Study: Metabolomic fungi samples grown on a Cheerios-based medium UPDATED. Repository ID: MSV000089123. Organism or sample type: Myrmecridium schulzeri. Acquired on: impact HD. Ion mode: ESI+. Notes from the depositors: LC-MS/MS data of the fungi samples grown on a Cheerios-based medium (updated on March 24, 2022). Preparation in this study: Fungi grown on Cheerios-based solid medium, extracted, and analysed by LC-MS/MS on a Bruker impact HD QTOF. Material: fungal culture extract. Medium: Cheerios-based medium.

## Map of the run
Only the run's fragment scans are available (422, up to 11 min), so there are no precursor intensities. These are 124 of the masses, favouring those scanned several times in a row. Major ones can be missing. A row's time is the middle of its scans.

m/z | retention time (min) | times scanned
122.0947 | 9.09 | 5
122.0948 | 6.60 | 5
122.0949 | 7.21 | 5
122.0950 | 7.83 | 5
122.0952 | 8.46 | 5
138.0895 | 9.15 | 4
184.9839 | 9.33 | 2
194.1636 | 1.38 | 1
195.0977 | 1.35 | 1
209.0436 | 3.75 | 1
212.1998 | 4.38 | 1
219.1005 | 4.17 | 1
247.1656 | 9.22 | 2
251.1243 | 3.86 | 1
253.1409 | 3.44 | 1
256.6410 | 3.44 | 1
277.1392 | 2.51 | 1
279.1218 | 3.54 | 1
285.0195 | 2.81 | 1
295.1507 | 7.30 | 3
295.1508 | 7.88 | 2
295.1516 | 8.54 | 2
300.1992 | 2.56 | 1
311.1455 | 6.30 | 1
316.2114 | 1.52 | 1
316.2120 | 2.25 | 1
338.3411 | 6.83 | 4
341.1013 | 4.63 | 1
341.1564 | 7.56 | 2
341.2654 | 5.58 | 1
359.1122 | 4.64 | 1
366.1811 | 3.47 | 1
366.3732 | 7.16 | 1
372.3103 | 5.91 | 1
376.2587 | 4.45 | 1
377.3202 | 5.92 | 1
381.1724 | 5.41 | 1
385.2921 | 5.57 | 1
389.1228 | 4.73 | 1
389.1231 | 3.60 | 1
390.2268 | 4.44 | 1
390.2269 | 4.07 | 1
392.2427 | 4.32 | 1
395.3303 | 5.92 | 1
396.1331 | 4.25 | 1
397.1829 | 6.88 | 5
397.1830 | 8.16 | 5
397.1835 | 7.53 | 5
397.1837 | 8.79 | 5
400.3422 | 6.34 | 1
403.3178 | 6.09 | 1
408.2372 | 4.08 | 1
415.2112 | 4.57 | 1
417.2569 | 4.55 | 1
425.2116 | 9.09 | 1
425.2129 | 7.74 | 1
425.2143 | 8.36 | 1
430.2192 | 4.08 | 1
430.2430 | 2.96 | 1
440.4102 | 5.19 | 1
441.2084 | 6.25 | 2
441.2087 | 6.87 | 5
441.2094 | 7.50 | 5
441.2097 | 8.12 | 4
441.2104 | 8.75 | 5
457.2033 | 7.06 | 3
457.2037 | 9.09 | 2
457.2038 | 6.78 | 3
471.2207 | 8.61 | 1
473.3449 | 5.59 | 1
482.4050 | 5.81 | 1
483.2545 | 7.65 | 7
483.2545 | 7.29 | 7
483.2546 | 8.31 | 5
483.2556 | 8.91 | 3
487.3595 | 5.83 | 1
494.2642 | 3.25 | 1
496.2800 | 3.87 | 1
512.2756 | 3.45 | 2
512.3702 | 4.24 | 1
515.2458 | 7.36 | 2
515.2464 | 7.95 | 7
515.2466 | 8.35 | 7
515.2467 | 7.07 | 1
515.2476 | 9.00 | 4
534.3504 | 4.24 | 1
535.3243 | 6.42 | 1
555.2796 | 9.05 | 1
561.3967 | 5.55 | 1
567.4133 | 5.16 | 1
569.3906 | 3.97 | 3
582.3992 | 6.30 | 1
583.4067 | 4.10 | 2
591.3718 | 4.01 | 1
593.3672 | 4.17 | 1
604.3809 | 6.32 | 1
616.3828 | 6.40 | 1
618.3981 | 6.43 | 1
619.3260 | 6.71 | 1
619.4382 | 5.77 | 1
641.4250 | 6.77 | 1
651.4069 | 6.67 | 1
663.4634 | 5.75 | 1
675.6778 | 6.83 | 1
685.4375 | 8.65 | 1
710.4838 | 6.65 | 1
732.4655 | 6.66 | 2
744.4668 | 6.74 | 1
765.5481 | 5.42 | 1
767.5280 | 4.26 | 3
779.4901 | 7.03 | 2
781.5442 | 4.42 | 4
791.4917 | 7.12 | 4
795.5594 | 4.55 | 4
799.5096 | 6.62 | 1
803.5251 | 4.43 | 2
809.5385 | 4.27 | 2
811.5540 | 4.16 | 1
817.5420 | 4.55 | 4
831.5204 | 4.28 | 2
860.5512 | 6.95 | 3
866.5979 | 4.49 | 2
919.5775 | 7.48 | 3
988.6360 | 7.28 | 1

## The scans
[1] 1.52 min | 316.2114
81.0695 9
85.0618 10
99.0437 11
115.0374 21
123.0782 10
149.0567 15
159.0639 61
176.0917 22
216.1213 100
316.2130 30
[M+H]+ of C16H29NO5; best candidate, uncertain: COC(=O)CCC(=O)OCCN1C(C)(C)CC(O)CC1(C)C. Confidence 0.50.
Peak formulas, by exact mass:
- 81.0695 = C6H9+
- 99.0437 = C5H7O2+
- 159.0639 = C7H11O4+
- 176.0917 = C7H14NO4+
- 216.1213 = C10H18NO4+
- 316.2130 = precursor
Possible structures for C16H29NO5 [M+H]+ (probability):
- COC(=O)CCC(=O)OCCN1C(C)(C)CC(O)CC1(C)C 50%
- C=C(CC(=O)OC)OOCCN1C(C)(C)CC(O)CC1(C)C 6%
- COC(=O)CCC(=O)OCCN1C(C)(C)CCC(O)C1(C)C 3%
- something else 41%

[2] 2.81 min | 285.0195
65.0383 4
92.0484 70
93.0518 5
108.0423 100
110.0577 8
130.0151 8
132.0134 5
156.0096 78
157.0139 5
[M+H]+ of Sulfachloropyridazine (C10H9ClN4O2S); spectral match. Nc1ccc(S(=O)(=O)Nc2ccc(Cl)nn2)cc1 Regioisomers cannot be ruled out by MS2. Belongs to Benzenoids / Benzene and substituted derivatives.
Peak formulas, by exact mass:
- 65.0383 = C5H5+
- 92.0484 = C6H6N+ (*c1ccc(N)cc1)
- 108.0423 = C4H4N4+•
- 156.0096 = C4H4N4OS+•

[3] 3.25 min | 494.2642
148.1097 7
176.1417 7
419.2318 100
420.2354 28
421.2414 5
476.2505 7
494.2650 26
[M+H]+ of C28H35N3O5. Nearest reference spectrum Paraherquamide, C123CC4C(CN1CCC2(C)O)(CC1(C(=O)Nc2c1ccc1c2OC=CC(C)(C)O1)C4(C)C)N(C)C3=O; the fit is partial, so an isomer is as likely. Belongs to Azaspirodecane derivatives.
Peak formulas, by exact mass:
- 176.1417 = C12H18N+
- 419.2318 = C26H31N2O3+ (C2H5NO2 lost)
- 476.2505 = C28H34N3O4+ (H2O lost)
- 494.2650 = precursor

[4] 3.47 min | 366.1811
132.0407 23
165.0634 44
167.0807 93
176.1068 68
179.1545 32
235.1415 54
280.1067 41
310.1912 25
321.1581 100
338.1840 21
C21H23N3O3, [M+H]+: Brevianamide A or an isomer (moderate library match). CC1(C)C2CC34CCCN3C(=O)C2(CC12Nc1ccccc1C2=O)NC4=O.
Peak formulas, by exact mass:
- 132.0407 = C3H6N3O3+
- 167.0807 = C8H11N2O2+
- 176.1068 = C11H14NO+
- 179.1545 = C11H19N2+
- 280.1067 = C16H14N3O2+ (C5H10O lost)
- 310.1912 = C19H24N3O+ (C2O2 lost)
- 321.1581 = C20H21N2O2+ (CH3NO lost)
- 338.1840 = C20H24N3O2+ (CO lost)

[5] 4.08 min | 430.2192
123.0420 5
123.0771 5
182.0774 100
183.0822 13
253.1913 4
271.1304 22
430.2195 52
[M+Na]+ of C22H33NO6: Berkedrimane B, CC(=O)NC(C(=O)OC1CCC(C)(C)C2CC=C3C(=O)OCC3(O)C12C)C(C)C, or an isomer much like it. Confidence 0.94. Likely class: Naphthofurans.
Peak formulas, by exact mass:
- 182.0774 = C7H13NNaO3+
- 430.2195 = precursor

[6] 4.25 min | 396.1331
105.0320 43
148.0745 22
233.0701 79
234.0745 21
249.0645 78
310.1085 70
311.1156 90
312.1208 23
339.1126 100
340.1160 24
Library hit: 6'-methyl-3-phenylspiro[oxirane-2,7'-quinazolino[3,2-a][1,4]benzodiazepine]-5',13'-dione; C24H17N3O3; [M+H]+; CN1C(=O)c2ccccc2-n2c(nc3ccccc3c2=O)C12OC2c1ccccc1. Stereochemistry is not determined.
Peak formulas, by exact mass:
- 148.0745 = C9H10NO+
- 233.0701 = C15H9N2O+
- 249.0645 = C15H9N2O2+
- 310.1085 = C21H14N2O+•
- 311.1156 = C21H15N2O+ (C3H3NO2 lost)
- 339.1126 = C22H15N2O2+ (C2H3NO lost)

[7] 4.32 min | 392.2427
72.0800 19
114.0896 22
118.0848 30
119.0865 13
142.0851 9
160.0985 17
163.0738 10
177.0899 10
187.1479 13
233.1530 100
[M+H]+ of C22H33NO5; best candidate, uncertain: Berkedrimane A, CC(=O)NC(C(=O)OC1CCC(C)(C)C2CC=C3C(=O)OCC3C12C)C(C)C. Confidence 0.56. Likely class: Naphthofurans.
Peak formulas, by exact mass:
- 72.0800 = C4H10N+
- 118.0848 = C5H12NO2+
- 142.0851 = C7H12NO2+
- 163.0738 = C10H11O2+
- 177.0899 = C11H13O2+
- 187.1479 = C14H19+
- 233.1530 = C15H21O2+
Possible structures for C22H33NO5 [M+H]+ (probability):
- Berkedrimane A, CC(=O)NC(C(=O)OC1CCC(C)(C)C2CC=C3C(=O)OCC3C12C)C(C)C 56%
- something else 44%

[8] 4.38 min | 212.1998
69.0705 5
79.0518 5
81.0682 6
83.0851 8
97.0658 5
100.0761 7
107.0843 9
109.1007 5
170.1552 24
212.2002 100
Likely N-Ethyl-4-menthane-3-carboxamide, CCNC(=O)C1CC(C)CCC1C(C)C (C13H25NO, [M+H]+). Confidence 0.82.
Peak formulas, by exact mass:
- 69.0705 = C5H9+
- 83.0851 = C6H11+
- 97.0658 = C6H9O+
- 100.0761 = C5H10NO+
- 107.0843 = C8H11+
- 109.1007 = C8H13+
- 212.2002 = precursor
Possible structures for C13H25NO [M+H]+ (probability):
- N-Ethyl-4-menthane-3-carboxamide, CCNC(=O)C1CC(C)CCC1C(C)C 82%
- something else 18%

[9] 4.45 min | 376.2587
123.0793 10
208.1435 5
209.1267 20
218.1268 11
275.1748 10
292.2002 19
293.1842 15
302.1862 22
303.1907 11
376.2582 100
[M+H]+ of C21H33N3O3; best candidate, uncertain: CC(C)(C)C(=O)Nc1cc(NC(=O)C(C)(C)C)cc(NC(=O)C(C)(C)C)c1. Confidence 0.68. Likely class: Benzene and substituted derivatives.
Peak formulas, by exact mass:
- 208.1435 = C11H18N3O+
- 209.1267 = C11H17N2O2+
- 218.1268 = C12H16N3O+
- 275.1748 = C16H23N2O2+
- 292.2002 = C16H26N3O2+ (C5H8O lost)
- 293.1842 = C16H25N2O3+ (C5H9N lost)
- 302.1862 = C17H24N3O2+ (C4H10O lost)
- 376.2582 = precursor
Possible structures for C21H33N3O3 [M+H]+ (probability):
- CC(C)(C)C(=O)Nc1cc(NC(=O)C(C)(C)C)cc(NC(=O)C(C)(C)C)c1 68%
- something else 32%

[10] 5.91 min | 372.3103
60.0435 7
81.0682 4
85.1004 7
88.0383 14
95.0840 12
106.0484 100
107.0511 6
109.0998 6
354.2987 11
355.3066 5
[M+H]+ of Ser-C18:0 (C21H41NO4); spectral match. CCCCCCCCCCCCCCCCCC(=O)NC(CO)C(=O)O Chain, branch and double-bond positions are not determined.
Peak formulas, by exact mass:
- 85.1004 = C6H13+
- 88.0383 = C3H6NO2+
- 106.0484 = C3H8NO3+
- 109.0998 = C8H13+
- 354.2987 = C21H40NO3+ (H2O lost)

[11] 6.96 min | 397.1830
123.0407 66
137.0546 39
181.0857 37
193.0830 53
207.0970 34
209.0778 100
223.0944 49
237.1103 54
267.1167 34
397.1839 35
Ion C18H30NaO8+, likely [M+Na]+ of C18H30O8; structure open. Confidence 0.86.
Peak formulas, by exact mass:
- 193.0830 = C9H14NaO3+
- 397.1839 = precursor

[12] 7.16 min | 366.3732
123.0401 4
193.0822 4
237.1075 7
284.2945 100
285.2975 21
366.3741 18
[M+H]+ of C24H47NO; a weak lead is N-cyclohexyloctadecanamide, CCCCCCCCCCCCCCCCCC(=O)NC1CCCCC1 or something close to it. This scan alone may not settle the call. Confidence 0.68.
Peak formulas, by exact mass:
- 284.2945 = C18H38NO+ (C6H10 lost)
- 366.3741 = precursor

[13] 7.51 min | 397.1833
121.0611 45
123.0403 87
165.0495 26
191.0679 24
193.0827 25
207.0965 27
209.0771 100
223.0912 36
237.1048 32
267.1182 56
Ion C18H30NaO8+, likely [M+Na]+ of C18H30O8; structure open. Confidence 0.90.
Peak formulas, by exact mass:
- 191.0679 = C9H12NaO3+
- 193.0827 = C9H14NaO3+
- 267.1182 = C12H20NaO5+

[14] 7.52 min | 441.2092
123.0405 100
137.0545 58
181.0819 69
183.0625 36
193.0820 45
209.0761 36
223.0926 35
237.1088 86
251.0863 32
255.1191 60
Ion C20H34NaO9+, likely [M+Na]+ of C20H34O9; structure open. This scan alone may not settle the call. Confidence 0.81.
Peak formulas, by exact mass:
- 193.0820 = C9H14NaO3+
- 223.0926 = C10H16NaO4+

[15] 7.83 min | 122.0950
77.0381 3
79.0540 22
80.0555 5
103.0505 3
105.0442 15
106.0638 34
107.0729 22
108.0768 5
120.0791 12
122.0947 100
Ion C8H12N+, likely [M+H]+ of C8H11N; structure open. Confidence 0.89.
Peak formulas, by exact mass:
- 77.0381 = C6H5+ (C2H7N lost)
- 79.0540 = C6H7+ (C2H5N lost)
- 106.0638 = C7H8N+ (CH4 lost)
- 107.0729 = C7H9N+•
- 122.0947 = precursor
Possible structures for C8H11N [M+H]+ (probability):
- 2,4,6-Trimethylpyridine, Cc1cc(C)nc(C)c1 21%
- 3,5-Xylidine, Cc1cc(C)cc(N)c1 4%
- 2,3-Xylidine, Cc1cccc(N)c1C 3%
- 2,4-Dimethylaniline, Cc1ccc(N)c(C)c1 3%
- something else 69%

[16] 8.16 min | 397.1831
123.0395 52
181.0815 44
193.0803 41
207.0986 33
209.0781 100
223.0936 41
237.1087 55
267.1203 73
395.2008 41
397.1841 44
Ion C18H30NaO8+, likely [M+Na]+ of C18H30O8; structure open. This scan alone may not settle the call. Confidence 0.83.
Peak formulas, by exact mass:
- 207.0986 = C10H16NaO3+
- 223.0936 = C10H16NaO4+
- 397.1841 = precursor

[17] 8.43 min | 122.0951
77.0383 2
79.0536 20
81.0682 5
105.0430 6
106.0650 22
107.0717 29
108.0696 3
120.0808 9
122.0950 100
Ion C8H12N+, likely [M+H]+ of C8H11N; structure open. Confidence 0.89.
Peak formulas, by exact mass:
- 77.0383 = C6H5+ (C2H7N lost)
- 79.0536 = C6H7+ (C2H5N lost)
- 106.0650 = C7H8N+ (CH4 lost)
- 107.0717 = C7H9N+•
- 122.0950 = precursor
Possible structures for C8H11N [M+H]+ (probability):
- 2,4,6-Trimethylpyridine, Cc1cc(C)nc(C)c1 21%
- 3,5-Xylidine, Cc1cc(C)cc(N)c1 4%
- 2,3-Xylidine, Cc1cccc(N)c1C 3%
- 2,4-Dimethylaniline, Cc1ccc(N)c(C)c1 3%
- something else 69%

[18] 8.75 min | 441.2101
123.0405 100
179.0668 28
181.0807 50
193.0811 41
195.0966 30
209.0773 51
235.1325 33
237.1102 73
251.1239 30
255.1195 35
Ion C20H34NaO9+, likely [M+Na]+ of C20H34O9; structure open. This scan alone may not settle the call. Confidence 0.81.
Peak formulas, by exact mass:
- 179.0668 = C8H12NaO3+
- 235.1325 = C14H19O3+
- 251.1239 = C12H20NaO4+

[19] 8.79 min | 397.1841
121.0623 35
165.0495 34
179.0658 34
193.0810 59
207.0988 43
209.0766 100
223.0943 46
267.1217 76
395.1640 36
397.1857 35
Ion C18H30NaO8+, likely [M+Na]+ of C18H30O8; structure open. This scan alone may not settle the call. Confidence 0.84.
Peak formulas, by exact mass:
- 207.0988 = C10H16NaO3+
- 397.1857 = precursor

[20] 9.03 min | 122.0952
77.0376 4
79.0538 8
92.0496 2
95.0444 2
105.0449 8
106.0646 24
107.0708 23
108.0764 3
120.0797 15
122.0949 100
Ion C8H12N+, likely [M+H]+ of C8H11N; structure open.

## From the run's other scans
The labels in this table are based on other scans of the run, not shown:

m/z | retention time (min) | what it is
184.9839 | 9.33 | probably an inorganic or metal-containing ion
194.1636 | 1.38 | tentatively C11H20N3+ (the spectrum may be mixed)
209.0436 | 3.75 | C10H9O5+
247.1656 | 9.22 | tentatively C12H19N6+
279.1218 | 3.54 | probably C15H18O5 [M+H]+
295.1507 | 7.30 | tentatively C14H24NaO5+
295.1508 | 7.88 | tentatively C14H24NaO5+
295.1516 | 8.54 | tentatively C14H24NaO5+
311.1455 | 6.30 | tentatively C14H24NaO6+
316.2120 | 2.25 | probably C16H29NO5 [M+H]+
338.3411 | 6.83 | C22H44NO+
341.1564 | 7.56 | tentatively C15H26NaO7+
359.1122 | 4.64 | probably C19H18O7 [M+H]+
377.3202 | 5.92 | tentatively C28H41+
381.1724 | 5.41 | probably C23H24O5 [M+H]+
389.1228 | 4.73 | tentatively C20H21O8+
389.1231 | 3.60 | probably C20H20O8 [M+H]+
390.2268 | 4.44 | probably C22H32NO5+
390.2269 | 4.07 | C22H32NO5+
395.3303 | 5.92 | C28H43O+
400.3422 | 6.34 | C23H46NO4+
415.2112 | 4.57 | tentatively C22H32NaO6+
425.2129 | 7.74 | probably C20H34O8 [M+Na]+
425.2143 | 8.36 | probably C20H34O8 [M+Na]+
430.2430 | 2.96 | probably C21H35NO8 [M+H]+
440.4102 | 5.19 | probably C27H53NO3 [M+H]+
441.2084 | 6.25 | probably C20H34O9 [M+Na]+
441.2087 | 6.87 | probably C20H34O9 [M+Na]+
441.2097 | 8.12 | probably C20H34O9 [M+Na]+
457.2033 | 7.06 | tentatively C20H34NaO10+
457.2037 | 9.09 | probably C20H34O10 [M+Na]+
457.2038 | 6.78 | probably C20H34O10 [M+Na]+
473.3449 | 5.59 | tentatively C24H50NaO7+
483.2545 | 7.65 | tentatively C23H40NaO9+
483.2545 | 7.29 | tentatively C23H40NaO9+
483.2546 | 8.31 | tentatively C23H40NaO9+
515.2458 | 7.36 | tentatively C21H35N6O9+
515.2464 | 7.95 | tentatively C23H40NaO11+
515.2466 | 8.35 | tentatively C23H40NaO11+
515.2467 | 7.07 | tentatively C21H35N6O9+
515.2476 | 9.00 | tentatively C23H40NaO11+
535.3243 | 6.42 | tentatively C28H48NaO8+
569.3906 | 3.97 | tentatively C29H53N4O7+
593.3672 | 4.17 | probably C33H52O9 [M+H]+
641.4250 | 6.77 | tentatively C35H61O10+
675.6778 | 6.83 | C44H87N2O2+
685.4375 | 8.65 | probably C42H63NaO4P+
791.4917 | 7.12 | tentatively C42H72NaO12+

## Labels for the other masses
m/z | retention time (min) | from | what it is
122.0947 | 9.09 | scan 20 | probably C8H11N [M+H]+
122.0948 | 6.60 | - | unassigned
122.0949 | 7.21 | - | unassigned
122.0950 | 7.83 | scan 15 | probably C8H11N [M+H]+
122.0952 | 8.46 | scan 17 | probably C8H11N [M+H]+
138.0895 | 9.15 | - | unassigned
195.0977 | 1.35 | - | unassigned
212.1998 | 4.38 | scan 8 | likely N-Ethyl-4-menthane-3-carboxamide, C13H25NO [M+H]+
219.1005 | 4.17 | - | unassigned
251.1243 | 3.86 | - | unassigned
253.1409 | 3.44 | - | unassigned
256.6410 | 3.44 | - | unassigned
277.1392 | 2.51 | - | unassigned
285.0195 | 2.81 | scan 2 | putatively Sulfachloropyridazine, C10H9ClN4O2S [M+H]+, often an added standard
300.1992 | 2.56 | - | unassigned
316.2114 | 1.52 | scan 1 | tentatively COC(=O)CCC(=O)OCCN1C(C)(C)CC(O)CC1(C)C, C16H29NO5 [M+H]+, usually a lab contaminant
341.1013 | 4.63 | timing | probably [M+H-H2O]+ of the molecule that gives 359.1122 (C19H18O7)
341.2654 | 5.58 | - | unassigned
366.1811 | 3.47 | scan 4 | tentatively Brevianamide A or an isomer, C21H23N3O3 [M+H]+
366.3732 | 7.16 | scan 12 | tentatively N-cyclohexyloctadecanamide or an isomer, C24H47NO [M+H]+, usually a lab contaminant
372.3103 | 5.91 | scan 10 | putatively Ser-C18:0 or an isomer, C21H41NO4 [M+H]+
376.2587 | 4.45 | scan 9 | tentatively CC(C)(C)C(=O)Nc1cc(NC(=O)C(C)(C)C)cc(NC(=O)C(C)(C)C)c1, C21H33N3O3 [M+H]+, usually a lab contaminant
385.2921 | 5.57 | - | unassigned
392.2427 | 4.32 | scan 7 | tentatively Berkedrimane A, C22H33NO5 [M+H]+
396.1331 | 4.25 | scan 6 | putatively 6'-methyl-3-phenylspiro[oxirane-2,7'-quinazolino[3,2-a][1,4]benzodiazepine]-5',13'-dione, C24H17N3O3 [M+H]+
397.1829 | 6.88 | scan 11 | probably C18H30O8 [M+Na]+
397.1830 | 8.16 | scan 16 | probably C18H30O8 [M+Na]+
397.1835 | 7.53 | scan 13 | probably C18H30O8 [M+Na]+
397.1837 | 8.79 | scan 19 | probably C18H30O8 [M+Na]+
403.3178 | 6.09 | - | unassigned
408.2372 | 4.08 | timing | probably [M+H]+ of the molecule that gives 430.2192 (Berkedrimane B or an isomer)
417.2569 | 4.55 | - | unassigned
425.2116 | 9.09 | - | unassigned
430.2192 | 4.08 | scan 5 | Berkedrimane B or an isomer, C22H33NO6 [M+Na]+
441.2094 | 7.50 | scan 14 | probably C20H34O9 [M+Na]+
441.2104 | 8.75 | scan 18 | probably C20H34O9 [M+Na]+
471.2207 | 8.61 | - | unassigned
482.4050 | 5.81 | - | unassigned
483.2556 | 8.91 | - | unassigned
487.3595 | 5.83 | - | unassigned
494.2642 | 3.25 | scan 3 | tentatively Paraherquamide or an isomer, C28H35N3O5 [M+H]+
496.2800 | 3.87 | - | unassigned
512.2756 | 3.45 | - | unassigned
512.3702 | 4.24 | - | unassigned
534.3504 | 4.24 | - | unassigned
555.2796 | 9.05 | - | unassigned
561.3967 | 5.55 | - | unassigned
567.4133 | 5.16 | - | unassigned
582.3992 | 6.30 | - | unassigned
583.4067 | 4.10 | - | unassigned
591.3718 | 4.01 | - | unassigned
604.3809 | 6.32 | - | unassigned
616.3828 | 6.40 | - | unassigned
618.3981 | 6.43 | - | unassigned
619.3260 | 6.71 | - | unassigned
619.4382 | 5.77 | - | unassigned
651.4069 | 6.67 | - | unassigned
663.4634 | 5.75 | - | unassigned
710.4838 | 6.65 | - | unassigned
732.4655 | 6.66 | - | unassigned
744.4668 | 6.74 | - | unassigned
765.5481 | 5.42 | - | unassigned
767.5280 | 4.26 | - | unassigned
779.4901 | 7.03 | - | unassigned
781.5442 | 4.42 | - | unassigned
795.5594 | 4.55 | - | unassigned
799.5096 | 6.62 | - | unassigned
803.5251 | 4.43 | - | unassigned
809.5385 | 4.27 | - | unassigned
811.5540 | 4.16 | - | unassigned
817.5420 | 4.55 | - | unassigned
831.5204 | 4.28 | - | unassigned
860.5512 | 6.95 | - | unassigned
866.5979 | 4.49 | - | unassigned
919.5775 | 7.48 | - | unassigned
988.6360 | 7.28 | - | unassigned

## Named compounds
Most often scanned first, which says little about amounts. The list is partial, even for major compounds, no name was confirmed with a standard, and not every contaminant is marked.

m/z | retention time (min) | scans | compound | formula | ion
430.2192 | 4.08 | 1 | Berkedrimane B or an isomer | C22H33NO6 | [M+Na]+
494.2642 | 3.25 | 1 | tentatively Paraherquamide or an isomer | C28H35N3O5 | [M+H]+
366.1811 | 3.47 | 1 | tentatively Brevianamide A or an isomer | C21H23N3O3 | [M+H]+
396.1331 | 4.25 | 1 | putatively 6'-methyl-3-phenylspiro[oxirane-2,7'-quinazolino[3,2-a][1,4]benzodiazepine]-5',13'-dione | C24H17N3O3 | [M+H]+
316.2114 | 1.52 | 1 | tentatively COC(=O)CCC(=O)OCCN1C(C)(C)CC(O)CC1(C)C, usually a lab contaminant | C16H29NO5 | [M+H]+
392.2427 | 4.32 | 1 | tentatively Berkedrimane A | C22H33NO5 | [M+H]+
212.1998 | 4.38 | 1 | likely N-Ethyl-4-menthane-3-carboxamide | C13H25NO | [M+H]+
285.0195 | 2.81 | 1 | putatively Sulfachloropyridazine, often an added standard | C10H9ClN4O2S | [M+H]+
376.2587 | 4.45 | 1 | tentatively CC(C)(C)C(=O)Nc1cc(NC(=O)C(C)(C)C)cc(NC(=O)C(C)(C)C)c1, usually a lab contaminant | C21H33N3O3 | [M+H]+
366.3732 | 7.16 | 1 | tentatively N-cyclohexyloctadecanamide or an isomer, usually a lab contaminant | C24H47NO | [M+H]+
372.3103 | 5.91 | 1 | putatively Ser-C18:0 or an isomer | C21H41NO4 | [M+H]+